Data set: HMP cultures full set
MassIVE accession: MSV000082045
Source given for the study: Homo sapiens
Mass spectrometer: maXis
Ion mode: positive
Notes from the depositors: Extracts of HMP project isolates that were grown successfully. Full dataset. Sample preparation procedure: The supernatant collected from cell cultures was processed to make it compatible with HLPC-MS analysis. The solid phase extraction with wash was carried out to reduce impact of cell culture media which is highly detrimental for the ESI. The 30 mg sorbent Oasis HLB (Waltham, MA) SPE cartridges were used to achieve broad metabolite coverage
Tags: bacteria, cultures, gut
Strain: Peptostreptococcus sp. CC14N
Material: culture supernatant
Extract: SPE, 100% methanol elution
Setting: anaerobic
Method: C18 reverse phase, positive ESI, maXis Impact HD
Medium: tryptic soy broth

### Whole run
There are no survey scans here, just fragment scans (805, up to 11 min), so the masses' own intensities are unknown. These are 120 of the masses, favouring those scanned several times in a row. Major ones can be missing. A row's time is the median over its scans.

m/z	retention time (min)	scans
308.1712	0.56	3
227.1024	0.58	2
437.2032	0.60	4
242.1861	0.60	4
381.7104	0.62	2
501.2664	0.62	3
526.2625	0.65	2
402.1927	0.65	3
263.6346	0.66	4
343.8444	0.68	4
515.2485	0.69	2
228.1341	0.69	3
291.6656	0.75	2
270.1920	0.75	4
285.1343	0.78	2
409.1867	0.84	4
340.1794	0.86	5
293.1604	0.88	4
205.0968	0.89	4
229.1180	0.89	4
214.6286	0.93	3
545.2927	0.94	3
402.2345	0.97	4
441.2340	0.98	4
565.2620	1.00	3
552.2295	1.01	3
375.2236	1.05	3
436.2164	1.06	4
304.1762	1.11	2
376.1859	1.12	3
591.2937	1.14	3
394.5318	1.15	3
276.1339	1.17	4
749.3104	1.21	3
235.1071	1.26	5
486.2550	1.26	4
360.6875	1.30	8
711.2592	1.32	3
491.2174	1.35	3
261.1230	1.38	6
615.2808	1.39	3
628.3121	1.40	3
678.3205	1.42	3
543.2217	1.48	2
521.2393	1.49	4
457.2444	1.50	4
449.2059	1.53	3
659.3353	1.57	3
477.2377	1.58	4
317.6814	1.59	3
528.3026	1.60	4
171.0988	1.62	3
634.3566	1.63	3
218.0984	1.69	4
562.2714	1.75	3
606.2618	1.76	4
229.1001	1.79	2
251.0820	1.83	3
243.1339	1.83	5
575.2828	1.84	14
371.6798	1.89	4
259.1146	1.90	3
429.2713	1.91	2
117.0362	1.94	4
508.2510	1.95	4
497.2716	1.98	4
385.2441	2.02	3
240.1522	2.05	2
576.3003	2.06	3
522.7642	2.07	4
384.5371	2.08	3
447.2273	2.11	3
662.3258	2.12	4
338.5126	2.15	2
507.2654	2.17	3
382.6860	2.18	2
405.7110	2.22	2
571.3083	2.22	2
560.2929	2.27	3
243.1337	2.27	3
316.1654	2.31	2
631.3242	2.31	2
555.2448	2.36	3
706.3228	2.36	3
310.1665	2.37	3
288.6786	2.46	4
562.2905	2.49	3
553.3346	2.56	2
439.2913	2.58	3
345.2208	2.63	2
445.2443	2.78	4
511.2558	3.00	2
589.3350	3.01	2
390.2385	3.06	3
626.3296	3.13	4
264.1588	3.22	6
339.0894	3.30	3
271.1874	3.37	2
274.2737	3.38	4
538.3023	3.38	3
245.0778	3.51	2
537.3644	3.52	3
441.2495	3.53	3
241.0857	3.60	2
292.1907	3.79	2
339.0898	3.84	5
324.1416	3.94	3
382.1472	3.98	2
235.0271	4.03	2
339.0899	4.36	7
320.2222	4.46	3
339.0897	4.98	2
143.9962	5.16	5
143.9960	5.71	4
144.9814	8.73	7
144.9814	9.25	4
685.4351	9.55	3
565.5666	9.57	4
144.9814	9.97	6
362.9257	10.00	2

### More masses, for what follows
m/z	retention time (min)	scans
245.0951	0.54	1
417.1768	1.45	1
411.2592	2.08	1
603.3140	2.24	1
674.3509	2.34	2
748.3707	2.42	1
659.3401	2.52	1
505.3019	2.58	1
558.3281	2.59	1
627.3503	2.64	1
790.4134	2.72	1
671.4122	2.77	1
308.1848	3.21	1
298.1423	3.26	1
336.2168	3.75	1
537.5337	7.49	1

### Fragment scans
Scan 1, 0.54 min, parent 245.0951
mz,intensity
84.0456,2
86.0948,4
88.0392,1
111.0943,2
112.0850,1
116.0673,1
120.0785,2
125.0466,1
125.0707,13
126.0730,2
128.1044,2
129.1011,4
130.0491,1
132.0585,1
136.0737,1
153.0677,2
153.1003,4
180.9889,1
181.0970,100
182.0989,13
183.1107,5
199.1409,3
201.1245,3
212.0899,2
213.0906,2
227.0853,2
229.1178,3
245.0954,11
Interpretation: [M+H]+ of C10H16N2O3S; a weak lead is Cyclo(L-Pro-OMet), C[S+]([O-])CCC1NC(=O)C2CCCN2C1=O or something close to it.
Assigned peaks: 125.0707 C6H9N2O+; 129.1011 C6H13N2O+; 181.0970 C9H13N2O2+ (CH4OS lost); 245.0954 C10H17N2O3S+ precursor

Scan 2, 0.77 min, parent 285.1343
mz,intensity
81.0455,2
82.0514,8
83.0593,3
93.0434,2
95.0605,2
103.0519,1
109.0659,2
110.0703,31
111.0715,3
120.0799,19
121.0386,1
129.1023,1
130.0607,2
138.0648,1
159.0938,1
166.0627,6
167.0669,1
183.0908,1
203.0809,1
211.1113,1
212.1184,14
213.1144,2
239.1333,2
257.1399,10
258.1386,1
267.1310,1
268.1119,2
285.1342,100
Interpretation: [M+H]+ of C15H16N4O2; a weak lead is CYCLO(-HIS-PHE), O=C1NC(Cc2cnc[nH]2)C(=O)NC1Cc1ccccc1 or something close to it. Class: Carboxylic acids and derivatives.
Assigned peaks: 81.0455 C4H5N2+; 83.0593 C4H7N2+; 93.0434 C5H5N2+; 95.0605 C5H7N2+; 110.0703 C5H8N3+; 120.0799 C8H10N+; 121.0386 C6H5N2O+; 130.0607 C4H8N3O2+; 183.0908 C12H11N2+; 212.1184 C13H14N3+ (C2H3NO2 lost); 257.1399 C14H17N4O+ (CO lost); 285.1342 C15H17N4O2+ precursor

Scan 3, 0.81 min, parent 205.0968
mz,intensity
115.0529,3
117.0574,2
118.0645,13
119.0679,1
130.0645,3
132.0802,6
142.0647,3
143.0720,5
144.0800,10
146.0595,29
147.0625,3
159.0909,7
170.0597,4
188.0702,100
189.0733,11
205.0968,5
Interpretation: Neutral formula C11H12N2O2 ([M+H]+); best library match Tryptophan, SMILES NC(Cc1c[nH]c2ccccc12)C(=O)O. The isomer O=C(O)CNCc1c[nH]c2ccccc12 fits about as well.
Assigned peaks: 115.0529 C9H7+ (C2H6N2O2 lost); 118.0645 C8H8N+ (C3H5NO2 lost); 130.0645 C9H8N+ (C2H5NO2 lost); 132.0802 C9H10N+ (C2H3NO2 lost); 142.0647 C10H8N+ (CH5NO2 lost); 144.0800 C10H10N+ (CH3NO2 lost); 146.0595 C9H8NO+ (C2H5NO lost); 159.0909 C10H11N2+ (CH2O2 lost); 170.0597 C11H8NO+ (H2O + NH3 lost); 188.0702 C11H10NO2+ (NH3 lost); 205.0968 C11H13N2O2+ precursor

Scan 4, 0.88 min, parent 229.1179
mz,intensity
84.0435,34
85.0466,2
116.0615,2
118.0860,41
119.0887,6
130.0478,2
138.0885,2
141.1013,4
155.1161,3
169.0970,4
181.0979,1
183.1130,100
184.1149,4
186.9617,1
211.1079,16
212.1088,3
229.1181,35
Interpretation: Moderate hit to Pyroglutamylvaline, CC(C)C(NC(=O)C1CCC(=O)N1)C(=O)O; C10H16N2O4 as [M+H]+. The formula is firmer than the structure.
Assigned peaks: 84.0435 C4H6NO+; 118.0860 C5H12NO2+; 183.1130 C9H15N2O2+ (CH2O2 lost); 211.1079 C10H15N2O3+ (H2O lost); 229.1181 C10H17N2O4+ precursor

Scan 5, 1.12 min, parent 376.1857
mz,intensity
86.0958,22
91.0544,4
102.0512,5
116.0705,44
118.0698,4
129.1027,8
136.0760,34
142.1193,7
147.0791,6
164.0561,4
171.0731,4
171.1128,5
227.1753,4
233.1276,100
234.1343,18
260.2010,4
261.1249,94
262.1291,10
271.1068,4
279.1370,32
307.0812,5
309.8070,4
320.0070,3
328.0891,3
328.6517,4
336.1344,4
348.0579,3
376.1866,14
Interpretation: [M+H]+ of C19H25N3O5; probably Pro-Tyr-Pro, O=C(NC(Cc1ccc(O)cc1)C(=O)N1CCCC1C(=O)O)C1CCCN1 or a near isomer.
Assigned peaks: 86.0958 C5H12N+; 116.0705 C5H10NO2+; 129.1027 C6H13N2O+; 136.0760 C8H10NO+; 147.0791 C10H11O+; 171.1128 C8H15N2O2+; 233.1276 C13H17N2O2+; 234.1343 C10H20NO5+; 260.2010 C17H26NO+; 261.1249 C17H15N3+•; 279.1370 C17H17N3O+•; 376.1866 C19H26N3O5+ precursor

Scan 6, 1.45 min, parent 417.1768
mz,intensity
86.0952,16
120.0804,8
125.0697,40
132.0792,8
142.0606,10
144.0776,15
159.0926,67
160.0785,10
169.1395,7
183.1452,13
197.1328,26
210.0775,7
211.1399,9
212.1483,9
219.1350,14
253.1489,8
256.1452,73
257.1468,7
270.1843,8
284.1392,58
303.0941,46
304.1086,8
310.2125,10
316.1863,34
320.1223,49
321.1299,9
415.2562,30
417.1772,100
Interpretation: [M+H]+ of C20H24N4O6; probably O=C(O)CC(NC(=O)C(Cc1c[nH]c2ccccc12)NC(=O)C1CCCN1)C(=O)O or a near isomer.
Assigned peaks: 86.0952 C5H12N+; 120.0804 C8H10N+; 125.0697 C6H9N2O+; 132.0792 C9H10N+; 142.0606 C5H8N3O2+; 197.1328 C15H17+; 219.1350 C12H17N3O+•; 270.1843 C18H24NO+; 284.1392 C16H18N3O2+; 304.1086 C18H14N3O2+; 316.1863 C17H24N4O2+•; 320.1223 C15H18N3O5+ (C5H7NO lost); 417.1772 C20H25N4O6+ precursor

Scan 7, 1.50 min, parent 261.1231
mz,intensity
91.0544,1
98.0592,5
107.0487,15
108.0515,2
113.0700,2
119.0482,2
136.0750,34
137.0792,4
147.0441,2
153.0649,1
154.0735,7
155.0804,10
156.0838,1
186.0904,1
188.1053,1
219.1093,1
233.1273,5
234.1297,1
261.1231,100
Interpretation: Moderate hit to cyclo(tyrosyl-prolyl), O=C1C(Cc2ccc(O)cc2)N=C(O)C2CCCN12; C14H16N2O3 as [M+H]+. The formula is firmer than the structure.
Assigned peaks: 91.0544 C7H7+; 98.0592 C5H8NO+; 107.0487 C7H7O+; 113.0700 C5H9N2O+; 119.0482 C8H7O+; 136.0750 C8H10NO+; 147.0441 C9H7O2+; 153.0649 C7H9N2O2+; 154.0735 C7H10N2O2+•; 155.0804 C7H11N2O2+; 188.1053 C12H14NO+ (C2H3NO2 lost); 233.1273 C13H17N2O2+ (CO lost); 261.1231 C14H17N2O3+ precursor

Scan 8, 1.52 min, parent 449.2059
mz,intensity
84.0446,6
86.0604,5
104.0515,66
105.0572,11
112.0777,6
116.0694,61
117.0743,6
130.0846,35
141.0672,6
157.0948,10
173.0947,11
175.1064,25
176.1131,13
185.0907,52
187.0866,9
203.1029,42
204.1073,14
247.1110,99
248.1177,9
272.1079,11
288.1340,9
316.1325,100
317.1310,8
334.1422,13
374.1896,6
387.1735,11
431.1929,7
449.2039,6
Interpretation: [M+H]+ of C18H32N4O7S; probably CSCCC(NC(=O)C(NC(=O)C(N)C(C)O)C(C)O)C(=O)N1CCCC1C(=O)O or a near isomer.
Assigned peaks: 84.0446 C4H6NO+; 86.0604 C4H8NO+; 104.0515 C4H10NS+; 116.0694 C5H10NO2+; 173.0947 C12H13O+; 175.1064 C7H15N2O3+; 185.0907 C8H13N2O3+; 187.0866 C11H11N2O+; 203.1029 C8H15N2O4+; 247.1110 C10H19N2O3S+; 272.1079 C16H18NOS+; 288.1340 C15H18N3O3+; 316.1325 C13H22N3O4S+; 334.1422 C13H24N3O5S+; 374.1896 C16H28N3O7+ (C2H5NS lost); 431.1929 C18H31N4O6S+ (H2O lost); 449.2039 C18H33N4O7S+ precursor

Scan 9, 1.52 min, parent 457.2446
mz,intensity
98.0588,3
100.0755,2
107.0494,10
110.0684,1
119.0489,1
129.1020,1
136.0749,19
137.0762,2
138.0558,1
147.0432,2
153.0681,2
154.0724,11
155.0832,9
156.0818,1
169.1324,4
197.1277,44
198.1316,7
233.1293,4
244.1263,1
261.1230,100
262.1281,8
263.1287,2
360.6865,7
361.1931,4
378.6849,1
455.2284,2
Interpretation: [M+H]+ of C24H32N4O5; a weak lead is Mabetailiamide, CC(C)C1NC(=O)C2CCCN2C(=O)C(Cc2ccc(O)cc2)NC(=O)C2CCCN2C1=O or something close to it.
Assigned peaks: 107.0494 C7H7O+; 136.0749 C8H10NO+; 154.0724 C7H10N2O2+•; 169.1324 C9H17N2O+; 197.1277 C10H17N2O2+; 261.1230 C14H17N2O3+

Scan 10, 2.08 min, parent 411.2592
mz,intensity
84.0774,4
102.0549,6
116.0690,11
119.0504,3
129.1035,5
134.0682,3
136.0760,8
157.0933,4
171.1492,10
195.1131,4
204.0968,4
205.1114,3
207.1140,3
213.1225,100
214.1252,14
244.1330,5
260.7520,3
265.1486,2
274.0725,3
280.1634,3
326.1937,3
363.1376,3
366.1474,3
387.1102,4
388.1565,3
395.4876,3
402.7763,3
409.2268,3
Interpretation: [M+H]+ of C20H34N4O5; a weak lead is CC(C)C(N)C(=O)NC(C(=O)N1CCCC1C(=O)N1CCCC1C(=O)O)C(C)C or something close to it.
Assigned peaks: 102.0549 C4H8NO2+; 136.0760 C8H10NO+; 171.1492 C9H19N2O+; 195.1131 C10H15N2O2+; 213.1225 C10H17N2O3+

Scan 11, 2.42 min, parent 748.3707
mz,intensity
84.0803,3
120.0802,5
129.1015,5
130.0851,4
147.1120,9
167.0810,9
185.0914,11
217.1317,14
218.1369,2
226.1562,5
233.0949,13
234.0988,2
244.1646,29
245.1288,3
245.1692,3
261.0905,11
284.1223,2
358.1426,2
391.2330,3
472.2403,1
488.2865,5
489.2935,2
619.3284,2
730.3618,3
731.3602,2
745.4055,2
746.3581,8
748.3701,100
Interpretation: [M+H]+ of C35H53N7O9S; probably CSCCC(NC(=O)C(N)CCC(=O)O)C(=O)N1CCCC1C(=O)NC(Cc1ccccc1)C(=O)N1CCCC1C(=O)NC(CCCCN)C(=O)O or a near isomer.
Assigned peaks: 84.0803 C5H10N+; 120.0802 C8H10N+; 129.1015 C6H13N2O+; 130.0851 C6H12NO2+; 147.1120 C6H15N2O2+; 167.0810 C8H11N2O2+; 185.0914 C8H13N2O3+; 244.1646 C11H22N3O3+; 245.1288 C14H17N2O2+; 730.3618 C35H52N7O8S+ (H2O lost); 748.3701 C35H54N7O9S+ precursor

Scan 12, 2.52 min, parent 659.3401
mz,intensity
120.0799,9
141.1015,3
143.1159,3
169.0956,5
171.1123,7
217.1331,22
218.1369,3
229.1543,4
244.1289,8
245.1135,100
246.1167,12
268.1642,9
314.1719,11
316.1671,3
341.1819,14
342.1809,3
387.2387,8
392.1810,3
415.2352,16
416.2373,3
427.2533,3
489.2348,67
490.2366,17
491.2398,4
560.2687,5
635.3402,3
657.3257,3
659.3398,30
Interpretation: [M+H]+ of C32H46N6O9; probably CC(NC(=O)C(N)C(C)C)C(=O)N1CCCC1C(=O)NC(Cc1ccccc1)C(=O)N1CCCC1C(=O)NC(CCC(=O)O)C(=O)O or a near isomer.
Assigned peaks: 120.0799 C8H10N+; 171.1123 C8H15N2O2+; 217.1331 C13H17N2O+; 229.1543 C11H21N2O3+; 244.1289 C10H18N3O4+; 268.1642 C13H22N3O3+; 560.2687 C27H38N5O8+ (C5H9NO lost); 659.3398 C32H47N6O9+ precursor

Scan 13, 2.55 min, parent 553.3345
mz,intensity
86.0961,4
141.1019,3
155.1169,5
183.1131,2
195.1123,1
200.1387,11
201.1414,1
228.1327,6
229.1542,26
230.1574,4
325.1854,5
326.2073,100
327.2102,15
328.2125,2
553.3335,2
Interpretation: [M+H]+ of C26H44N6O7; a weak lead is CCC(C)C(NC(=O)C(N)CC(N)=O)C(=O)N1CCCC1C(=O)N1CCCC1C(=O)NC(CC(C)C)C(=O)O or something close to it. Class: Polypeptides.
Assigned peaks: 86.0961 C5H12N+; 155.1169 C8H15N2O+; 200.1387 C9H18N3O2+; 228.1327 C10H18N3O3+; 229.1542 C11H21N2O3+; 325.1854 C15H25N4O4+; 326.2073 C16H28N3O4+; 553.3335 C26H45N6O7+ precursor

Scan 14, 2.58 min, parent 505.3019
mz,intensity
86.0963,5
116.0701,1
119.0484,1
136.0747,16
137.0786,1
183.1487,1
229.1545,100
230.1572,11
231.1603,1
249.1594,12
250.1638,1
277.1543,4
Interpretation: [M+H]+ of C26H40N4O6; a weak lead is CCC(C)C(NC(=O)C1CCCN1C(=O)C(NC(=O)C(N)Cc1ccc(O)cc1)C(C)CC)C(=O)O or something close to it. Class: Polypeptides.
Assigned peaks: 86.0963 C5H12N+; 136.0747 C8H10NO+; 229.1545 C11H21N2O3+; 249.1594 C14H21N2O2+; 277.1543 C15H21N2O3+
Structure candidates for C26H40N4O6 [M+H]+, most likely first: CCC(C)C(NC(=O)C1CCCN1C(=O)C(NC(=O)C(N)Cc1ccc(O)cc1)C(C)CC)C(=O)O (38%); CCC(C)C(NC(=O)C1CCCN1C(=O)C(CC(C)C)NC(=O)C(N)Cc1ccc(O)cc1)C(=O)O (in silico) (3%); CCC(C)C(NC(=O)C(N)Cc1ccc(O)cc1)C(=O)N1CCCC1C(=O)NC(CC(C)C)C(=O)O (in silico) (3%); none of these (56%)

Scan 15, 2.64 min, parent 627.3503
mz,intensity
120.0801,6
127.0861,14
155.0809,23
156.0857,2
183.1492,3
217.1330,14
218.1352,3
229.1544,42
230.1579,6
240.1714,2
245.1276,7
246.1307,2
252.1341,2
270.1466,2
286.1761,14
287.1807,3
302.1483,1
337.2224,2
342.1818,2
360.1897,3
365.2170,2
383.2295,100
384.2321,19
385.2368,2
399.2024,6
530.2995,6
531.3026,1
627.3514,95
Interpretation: [M+H]+ of C32H46N6O7; probably Isoleucine, L-prolyl-phenylalanyl-prolylglycyl-prolyl-, CCC(C)C(NC(=O)C1CCCN1C(=O)CNC(=O)C1CCCN1C(=O)C(Cc1ccccc1)NC(=O)C1CCCN1)C(=O)O or a near isomer.
Assigned peaks: 120.0801 C8H10N+; 127.0861 C6H11N2O+; 155.0809 C7H11N2O2+; 217.1330 C13H17N2O+; 229.1544 C11H21N2O3+; 245.1276 C14H17N2O2+; 286.1761 C13H24N3O4+; 399.2024 C21H27N4O4+; 627.3514 C32H47N6O7+ precursor

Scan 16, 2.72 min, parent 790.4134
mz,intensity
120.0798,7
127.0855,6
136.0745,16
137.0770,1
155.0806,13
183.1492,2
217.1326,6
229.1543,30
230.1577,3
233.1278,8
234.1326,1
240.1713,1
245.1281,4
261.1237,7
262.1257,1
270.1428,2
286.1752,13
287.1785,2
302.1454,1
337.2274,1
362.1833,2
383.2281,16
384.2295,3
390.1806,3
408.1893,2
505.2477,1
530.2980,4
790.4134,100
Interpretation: [M+H]+ of C41H55N7O9; probably CCC(C)C(NC(=O)C1CCCN1C(=O)CNC(=O)C1CCCN1C(=O)C(Cc1ccccc1)NC(=O)C1CCCN1C(=O)C(N)Cc1ccc(O)cc1)C(=O)O or a near isomer.
Assigned peaks: 120.0798 C8H10N+; 127.0855 C6H11N2O+; 136.0745 C8H10NO+; 155.0806 C7H11N2O2+; 183.1492 C10H19N2O+; 217.1326 C13H17N2O+; 229.1543 C11H21N2O3+; 233.1278 C13H17N2O2+; 245.1281 C14H17N2O2+; 261.1237 C14H17N2O3+; 337.2274 C22H29N2O+; 390.1806 C23H24N3O3+; 790.4134 C41H56N7O9+ precursor

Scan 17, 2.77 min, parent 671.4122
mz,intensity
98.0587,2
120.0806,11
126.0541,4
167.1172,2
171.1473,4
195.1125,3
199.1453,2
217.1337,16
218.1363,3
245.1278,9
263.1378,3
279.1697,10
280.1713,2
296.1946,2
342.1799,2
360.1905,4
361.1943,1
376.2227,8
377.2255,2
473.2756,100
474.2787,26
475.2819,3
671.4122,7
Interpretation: [M+H]+ of C35H54N6O7; a weak lead is CC(C)CC(NC(=O)C(Cc1ccccc1)NC(=O)C1CCCN1C(=O)C1CCCN1C(=O)C(NC(=O)C(N)C(C)C)C(C)C)C(=O)O or something close to it.
Assigned peaks: 120.0806 C8H10N+; 217.1337 C13H17N2O+; 245.1278 C14H17N2O2+; 279.1697 C15H23N2O3+; 376.2227 C20H30N3O4+; 473.2756 C25H37N4O5+; 671.4122 C35H55N6O7+ precursor

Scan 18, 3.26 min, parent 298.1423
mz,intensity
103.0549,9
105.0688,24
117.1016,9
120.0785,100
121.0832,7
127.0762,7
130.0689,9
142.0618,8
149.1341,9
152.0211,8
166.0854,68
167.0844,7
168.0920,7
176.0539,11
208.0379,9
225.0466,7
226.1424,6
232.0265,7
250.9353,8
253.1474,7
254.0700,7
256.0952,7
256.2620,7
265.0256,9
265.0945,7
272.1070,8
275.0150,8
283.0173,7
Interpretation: Tentatively 3-phenyl-2-(3-phenylpropanoylamino)propanoic acid, O=C(CCc1ccccc1)NC(Cc1ccccc1)C(=O)O (C18H19NO3, [M+H]+).
Assigned peaks: 103.0549 C8H7+; 105.0688 C8H9+; 127.0762 C7H11O2+; 166.0854 C9H12NO2+; 167.0844 C13H11+; 256.0952 C15H14NO3+ (C3H6 lost)
Structure candidates for C18H19NO3 [M+H]+, most likely first: 3-phenyl-2-(3-phenylpropanoylamino)propanoic acid, O=C(CCc1ccccc1)NC(Cc1ccccc1)C(=O)O (52%); 2-[[2-(4-methylphenyl)acetyl]amino]-3-phenylpropanoic acid, Cc1ccc(CC(=O)NC(Cc2ccccc2)C(=O)O)cc1 (4%); none of these (44%)

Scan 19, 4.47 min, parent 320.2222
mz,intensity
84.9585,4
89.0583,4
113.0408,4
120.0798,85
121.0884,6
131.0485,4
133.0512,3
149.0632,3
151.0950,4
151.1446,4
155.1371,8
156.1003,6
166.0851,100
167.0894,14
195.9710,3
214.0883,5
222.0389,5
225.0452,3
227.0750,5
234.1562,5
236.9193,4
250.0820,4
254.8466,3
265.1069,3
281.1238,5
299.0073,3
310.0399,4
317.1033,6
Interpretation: [M+H]+ of C19H29NO3; probably Phe-C10:0, CCCCCCCCCC(=O)NC(Cc1ccccc1)C(=O)O or a near isomer. This scan alone may not settle the call.
Assigned peaks: 120.0798 C8H10N+; 156.1003 C8H14NO2+; 166.0851 C9H12NO2+
Structure candidates for C19H29NO3 [M+H]+, most likely first: Phe-C10:0, CCCCCCCCCC(=O)NC(Cc1ccccc1)C(=O)O (35%); 2-(3,7-dimethyloctanoylamino)-3-phenylpropanoic acid, CC(C)CCCC(C)CC(=O)NC(Cc1ccccc1)C(=O)O (3%); none of these (62%)

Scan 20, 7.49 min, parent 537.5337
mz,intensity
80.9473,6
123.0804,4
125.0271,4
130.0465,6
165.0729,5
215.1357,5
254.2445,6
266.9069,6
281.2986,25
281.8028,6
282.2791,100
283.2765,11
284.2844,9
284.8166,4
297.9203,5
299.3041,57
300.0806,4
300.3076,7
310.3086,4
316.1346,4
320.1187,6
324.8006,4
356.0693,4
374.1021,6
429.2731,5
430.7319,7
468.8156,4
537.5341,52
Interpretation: [M+H]+ of C34H68N2O2; a weak lead is N-[2-(hexadecanoylamino)ethyl]hexadecanamide, CCCCCCCCCCCCCCCC(=O)NCCNC(=O)CCCCCCCCCCCCCCC or something close to it. This scan alone may not settle the call.
Assigned peaks: 123.0804 C8H11O+; 282.2791 C18H36NO+; 299.3041 C18H39N2O+; 537.5341 C34H69N2O2+ precursor

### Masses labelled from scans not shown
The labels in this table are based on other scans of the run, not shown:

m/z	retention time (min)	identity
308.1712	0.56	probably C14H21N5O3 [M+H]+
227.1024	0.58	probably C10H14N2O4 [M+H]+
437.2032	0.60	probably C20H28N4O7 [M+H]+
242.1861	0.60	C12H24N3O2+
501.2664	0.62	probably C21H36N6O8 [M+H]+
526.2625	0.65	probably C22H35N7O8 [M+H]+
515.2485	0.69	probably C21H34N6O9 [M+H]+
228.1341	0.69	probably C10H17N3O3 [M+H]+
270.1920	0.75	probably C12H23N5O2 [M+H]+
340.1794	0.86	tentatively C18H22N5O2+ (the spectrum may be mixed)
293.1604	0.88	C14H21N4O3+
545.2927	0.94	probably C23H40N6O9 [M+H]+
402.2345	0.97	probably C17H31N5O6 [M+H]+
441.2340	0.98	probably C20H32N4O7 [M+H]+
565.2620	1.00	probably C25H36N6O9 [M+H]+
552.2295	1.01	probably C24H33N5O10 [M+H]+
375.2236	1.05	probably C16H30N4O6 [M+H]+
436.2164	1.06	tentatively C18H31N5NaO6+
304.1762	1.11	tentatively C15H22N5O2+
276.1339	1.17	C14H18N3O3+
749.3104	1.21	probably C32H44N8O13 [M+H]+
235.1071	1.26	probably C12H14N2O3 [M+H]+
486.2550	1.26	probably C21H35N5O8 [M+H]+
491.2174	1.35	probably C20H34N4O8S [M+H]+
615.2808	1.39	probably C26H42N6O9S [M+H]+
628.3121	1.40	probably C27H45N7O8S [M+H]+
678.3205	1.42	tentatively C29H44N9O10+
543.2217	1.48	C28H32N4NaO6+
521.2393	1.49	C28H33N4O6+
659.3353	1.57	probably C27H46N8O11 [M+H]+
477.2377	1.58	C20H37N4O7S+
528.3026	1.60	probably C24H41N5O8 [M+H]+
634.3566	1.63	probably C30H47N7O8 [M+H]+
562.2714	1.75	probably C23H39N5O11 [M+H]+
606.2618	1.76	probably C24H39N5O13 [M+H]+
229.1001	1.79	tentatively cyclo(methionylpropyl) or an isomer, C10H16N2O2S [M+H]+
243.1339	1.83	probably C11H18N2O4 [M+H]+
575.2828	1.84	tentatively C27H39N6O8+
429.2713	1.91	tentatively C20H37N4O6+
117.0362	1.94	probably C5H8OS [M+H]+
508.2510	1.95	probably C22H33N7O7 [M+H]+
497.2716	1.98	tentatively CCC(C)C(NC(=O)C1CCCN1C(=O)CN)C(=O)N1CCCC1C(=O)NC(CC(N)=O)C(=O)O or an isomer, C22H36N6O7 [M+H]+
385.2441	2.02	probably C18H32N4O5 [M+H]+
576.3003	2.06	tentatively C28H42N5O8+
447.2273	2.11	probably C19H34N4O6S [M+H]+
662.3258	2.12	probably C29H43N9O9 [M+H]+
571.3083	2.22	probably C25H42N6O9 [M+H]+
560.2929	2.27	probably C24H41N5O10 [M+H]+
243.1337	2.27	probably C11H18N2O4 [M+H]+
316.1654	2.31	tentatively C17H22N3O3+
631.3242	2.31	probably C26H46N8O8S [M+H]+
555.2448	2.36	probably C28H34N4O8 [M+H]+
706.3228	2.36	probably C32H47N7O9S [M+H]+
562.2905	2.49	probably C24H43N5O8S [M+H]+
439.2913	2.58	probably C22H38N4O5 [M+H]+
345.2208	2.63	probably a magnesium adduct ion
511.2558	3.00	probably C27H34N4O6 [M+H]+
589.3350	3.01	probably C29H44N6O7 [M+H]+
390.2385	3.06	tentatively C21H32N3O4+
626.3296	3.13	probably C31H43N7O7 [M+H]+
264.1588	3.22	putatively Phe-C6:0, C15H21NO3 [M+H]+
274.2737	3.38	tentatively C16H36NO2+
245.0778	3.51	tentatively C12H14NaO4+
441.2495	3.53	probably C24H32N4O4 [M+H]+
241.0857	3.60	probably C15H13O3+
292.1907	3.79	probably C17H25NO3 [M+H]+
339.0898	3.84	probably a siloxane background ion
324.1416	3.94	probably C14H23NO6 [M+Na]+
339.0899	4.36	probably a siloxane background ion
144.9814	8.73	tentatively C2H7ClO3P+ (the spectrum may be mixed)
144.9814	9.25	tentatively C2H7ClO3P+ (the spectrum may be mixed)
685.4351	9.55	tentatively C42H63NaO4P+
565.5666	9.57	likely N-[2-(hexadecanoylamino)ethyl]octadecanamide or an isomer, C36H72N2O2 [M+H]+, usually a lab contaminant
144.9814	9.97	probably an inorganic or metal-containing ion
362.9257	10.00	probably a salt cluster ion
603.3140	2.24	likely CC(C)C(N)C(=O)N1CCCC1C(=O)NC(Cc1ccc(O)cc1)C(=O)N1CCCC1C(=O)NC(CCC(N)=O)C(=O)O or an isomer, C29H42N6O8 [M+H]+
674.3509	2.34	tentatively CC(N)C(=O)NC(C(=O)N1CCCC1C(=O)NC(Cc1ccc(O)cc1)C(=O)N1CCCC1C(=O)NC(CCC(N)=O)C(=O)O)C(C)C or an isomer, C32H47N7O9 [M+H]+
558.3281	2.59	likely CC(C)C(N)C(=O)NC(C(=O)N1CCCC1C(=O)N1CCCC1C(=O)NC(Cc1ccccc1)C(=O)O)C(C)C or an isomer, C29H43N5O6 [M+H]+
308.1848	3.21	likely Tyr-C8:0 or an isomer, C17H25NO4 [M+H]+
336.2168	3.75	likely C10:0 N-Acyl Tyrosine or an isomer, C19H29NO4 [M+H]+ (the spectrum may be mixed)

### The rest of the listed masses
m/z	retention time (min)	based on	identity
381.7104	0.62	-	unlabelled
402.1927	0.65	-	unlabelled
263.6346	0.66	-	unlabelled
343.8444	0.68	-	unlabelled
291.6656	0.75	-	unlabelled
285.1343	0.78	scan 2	tentatively CYCLO(-HIS-PHE) or an isomer, C15H16N4O2 [M+H]+
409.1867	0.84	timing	probably [2M+H]+ of the molecule that gives 205.0968 (putatively Tryptophan or an isomer)
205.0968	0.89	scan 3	putatively Tryptophan or an isomer, C11H12N2O2 [M+H]+
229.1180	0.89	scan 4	tentatively Pyroglutamylvaline or an isomer, C10H16N2O4 [M+H]+
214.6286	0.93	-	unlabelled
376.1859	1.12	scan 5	likely Pro-Tyr-Pro or an isomer, C19H25N3O5 [M+H]+
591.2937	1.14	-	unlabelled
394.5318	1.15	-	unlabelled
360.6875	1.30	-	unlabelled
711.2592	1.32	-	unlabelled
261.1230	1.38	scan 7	tentatively cyclo(tyrosyl-prolyl) or an isomer, C14H16N2O3 [M+H]+
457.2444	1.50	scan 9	tentatively Mabetailiamide or an isomer, C24H32N4O5 [M+H]+
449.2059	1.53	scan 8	likely CSCCC(NC(=O)C(NC(=O)C(N)C(C)O)C(C)O)C(=O)N1CCCC1C(=O)O or an isomer, C18H32N4O7S [M+H]+
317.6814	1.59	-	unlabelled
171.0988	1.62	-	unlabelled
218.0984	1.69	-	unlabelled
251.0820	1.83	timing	probably [M+Na]+ of the molecule that gives 229.1001 (tentatively cyclo(methionylpropyl) or an isomer)
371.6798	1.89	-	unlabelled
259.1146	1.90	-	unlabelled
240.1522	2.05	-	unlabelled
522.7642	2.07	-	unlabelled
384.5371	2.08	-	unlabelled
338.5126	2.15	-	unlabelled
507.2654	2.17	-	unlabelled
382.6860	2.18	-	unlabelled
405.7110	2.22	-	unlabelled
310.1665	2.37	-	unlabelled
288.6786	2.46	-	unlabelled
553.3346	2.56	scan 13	tentatively CCC(C)C(NC(=O)C(N)CC(N)=O)C(=O)N1CCCC1C(=O)N1CCCC1C(=O)NC(CC(C)C)C(=O)O or an isomer, C26H44N6O7 [M+H]+
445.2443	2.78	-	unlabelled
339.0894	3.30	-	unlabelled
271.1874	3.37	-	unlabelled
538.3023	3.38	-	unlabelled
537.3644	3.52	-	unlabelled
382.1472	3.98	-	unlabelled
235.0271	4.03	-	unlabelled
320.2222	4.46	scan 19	likely Phe-C10:0 or an isomer, C19H29NO3 [M+H]+
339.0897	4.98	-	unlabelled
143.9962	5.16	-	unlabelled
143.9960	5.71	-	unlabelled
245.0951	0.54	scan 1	tentatively Cyclo(L-Pro-OMet) or an isomer, C10H16N2O3S [M+H]+
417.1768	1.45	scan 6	likely O=C(O)CC(NC(=O)C(Cc1c[nH]c2ccccc12)NC(=O)C1CCCN1)C(=O)O or an isomer, C20H24N4O6 [M+H]+
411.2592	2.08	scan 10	tentatively CC(C)C(N)C(=O)NC(C(=O)N1CCCC1C(=O)N1CCCC1C(=O)O)C(C)C or an isomer, C20H34N4O5 [M+H]+
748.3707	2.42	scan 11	likely CSCCC(NC(=O)C(N)CCC(=O)O)C(=O)N1CCCC1C(=O)NC(Cc1ccccc1)C(=O)N1CCCC1C(=O)NC(CCCCN)C(=O)O or an isomer, C35H53N7O9S [M+H]+
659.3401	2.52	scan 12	likely CC(NC(=O)C(N)C(C)C)C(=O)N1CCCC1C(=O)NC(Cc1ccccc1)C(=O)N1CCCC1C(=O)NC(CCC(=O)O)C(=O)O or an isomer, C32H46N6O9 [M+H]+
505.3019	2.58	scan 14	tentatively CCC(C)C(NC(=O)C1CCCN1C(=O)C(NC(=O)C(N)Cc1ccc(O)cc1)C(C)CC)C(=O)O or an isomer, C26H40N4O6 [M+H]+
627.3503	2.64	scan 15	likely Isoleucine, L-prolyl-phenylalanyl-prolylglycyl-prolyl- or an isomer, C32H46N6O7 [M+H]+
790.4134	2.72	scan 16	likely CCC(C)C(NC(=O)C1CCCN1C(=O)CNC(=O)C1CCCN1C(=O)C(Cc1ccccc1)NC(=O)C1CCCN1C(=O)C(N)Cc1ccc(O)cc1)C(=O)O or an isomer, C41H55N7O9 [M+H]+
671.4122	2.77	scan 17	tentatively CC(C)CC(NC(=O)C(Cc1ccccc1)NC(=O)C1CCCN1C(=O)C1CCCN1C(=O)C(NC(=O)C(N)C(C)C)C(C)C)C(=O)O or an isomer, C35H54N6O7 [M+H]+
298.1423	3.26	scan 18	tentatively 3-phenyl-2-(3-phenylpropanoylamino)propanoic acid, C18H19NO3 [M+H]+
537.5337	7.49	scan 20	tentatively N-[2-(hexadecanoylamino)ethyl]hexadecanamide or an isomer, C34H68N2O2 [M+H]+, usually a lab contaminant

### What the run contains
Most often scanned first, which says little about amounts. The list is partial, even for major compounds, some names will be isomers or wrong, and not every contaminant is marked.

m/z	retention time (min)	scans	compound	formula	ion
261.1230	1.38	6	tentatively cyclo(tyrosyl-prolyl) or an isomer	C14H16N2O3	[M+H]+
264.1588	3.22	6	putatively Phe-C6:0	C15H21NO3	[M+H]+
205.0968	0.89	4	putatively Tryptophan or an isomer	C11H12N2O2	[M+H]+
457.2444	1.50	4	tentatively Mabetailiamide or an isomer	C24H32N4O5	[M+H]+
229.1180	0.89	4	tentatively Pyroglutamylvaline or an isomer	C10H16N2O4	[M+H]+
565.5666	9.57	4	likely N-[2-(hexadecanoylamino)ethyl]octadecanamide or an isomer, usually a lab contaminant	C36H72N2O2	[M+H]+
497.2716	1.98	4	tentatively CCC(C)C(NC(=O)C1CCCN1C(=O)CN)C(=O)N1CCCC1C(=O)NC(CC(N)=O)C(=O)O or an isomer	C22H36N6O7	[M+H]+
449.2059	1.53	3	likely CSCCC(NC(=O)C(NC(=O)C(N)C(C)O)C(C)O)C(=O)N1CCCC1C(=O)O or an isomer	C18H32N4O7S	[M+H]+
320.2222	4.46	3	likely Phe-C10:0 or an isomer	C19H29NO3	[M+H]+
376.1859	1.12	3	likely Pro-Tyr-Pro or an isomer	C19H25N3O5	[M+H]+
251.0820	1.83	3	tentatively cyclo(methionylpropyl) or an isomer	C10H16N2O2S	probably [M+Na]+
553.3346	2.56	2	tentatively CCC(C)C(NC(=O)C(N)CC(N)=O)C(=O)N1CCCC1C(=O)N1CCCC1C(=O)NC(CC(C)C)C(=O)O or an isomer	C26H44N6O7	[M+H]+
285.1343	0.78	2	tentatively CYCLO(-HIS-PHE) or an isomer	C15H16N4O2	[M+H]+
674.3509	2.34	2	tentatively CC(N)C(=O)NC(C(=O)N1CCCC1C(=O)NC(Cc1ccc(O)cc1)C(=O)N1CCCC1C(=O)NC(CCC(N)=O)C(=O)O)C(C)C or an isomer	C32H47N7O9	[M+H]+
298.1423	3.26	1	tentatively 3-phenyl-2-(3-phenylpropanoylamino)propanoic acid	C18H19NO3	[M+H]+
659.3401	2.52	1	likely CC(NC(=O)C(N)C(C)C)C(=O)N1CCCC1C(=O)NC(Cc1ccccc1)C(=O)N1CCCC1C(=O)NC(CCC(=O)O)C(=O)O or an isomer	C32H46N6O9	[M+H]+
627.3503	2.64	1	likely Isoleucine, L-prolyl-phenylalanyl-prolylglycyl-prolyl- or an isomer	C32H46N6O7	[M+H]+
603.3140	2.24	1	likely CC(C)C(N)C(=O)N1CCCC1C(=O)NC(Cc1ccc(O)cc1)C(=O)N1CCCC1C(=O)NC(CCC(N)=O)C(=O)O or an isomer	C29H42N6O8	[M+H]+
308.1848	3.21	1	likely Tyr-C8:0 or an isomer	C17H25NO4	[M+H]+
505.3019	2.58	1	tentatively CCC(C)C(NC(=O)C1CCCN1C(=O)C(NC(=O)C(N)Cc1ccc(O)cc1)C(C)CC)C(=O)O or an isomer	C26H40N4O6	[M+H]+
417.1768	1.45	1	likely O=C(O)CC(NC(=O)C(Cc1c[nH]c2ccccc12)NC(=O)C1CCCN1)C(=O)O or an isomer	C20H24N4O6	[M+H]+
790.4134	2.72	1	likely CCC(C)C(NC(=O)C1CCCN1C(=O)CNC(=O)C1CCCN1C(=O)C(Cc1ccccc1)NC(=O)C1CCCN1C(=O)C(N)Cc1ccc(O)cc1)C(=O)O or an isomer	C41H55N7O9	[M+H]+
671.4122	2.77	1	tentatively CC(C)CC(NC(=O)C(Cc1ccccc1)NC(=O)C1CCCN1C(=O)C1CCCN1C(=O)C(NC(=O)C(N)C(C)C)C(C)C)C(=O)O or an isomer	C35H54N6O7	[M+H]+
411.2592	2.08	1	tentatively CC(C)C(N)C(=O)NC(C(=O)N1CCCC1C(=O)N1CCCC1C(=O)O)C(C)C or an isomer	C20H34N4O5	[M+H]+
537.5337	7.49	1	tentatively N-[2-(hexadecanoylamino)ethyl]hexadecanamide or an isomer, usually a lab contaminant	C34H68N2O2	[M+H]+
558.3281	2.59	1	likely CC(C)C(N)C(=O)NC(C(=O)N1CCCC1C(=O)N1CCCC1C(=O)NC(Cc1ccccc1)C(=O)O)C(C)C or an isomer	C29H43N5O6	[M+H]+
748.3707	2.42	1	likely CSCCC(NC(=O)C(N)CCC(=O)O)C(=O)N1CCCC1C(=O)NC(Cc1ccccc1)C(=O)N1CCCC1C(=O)NC(CCCCN)C(=O)O or an isomer	C35H53N7O9S	[M+H]+
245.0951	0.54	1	tentatively Cyclo(L-Pro-OMet) or an isomer	C10H16N2O3S	[M+H]+
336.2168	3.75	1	likely C10:0 N-Acyl Tyrosine or an isomer (the spectrum may be mixed)	C19H29NO4	[M+H]+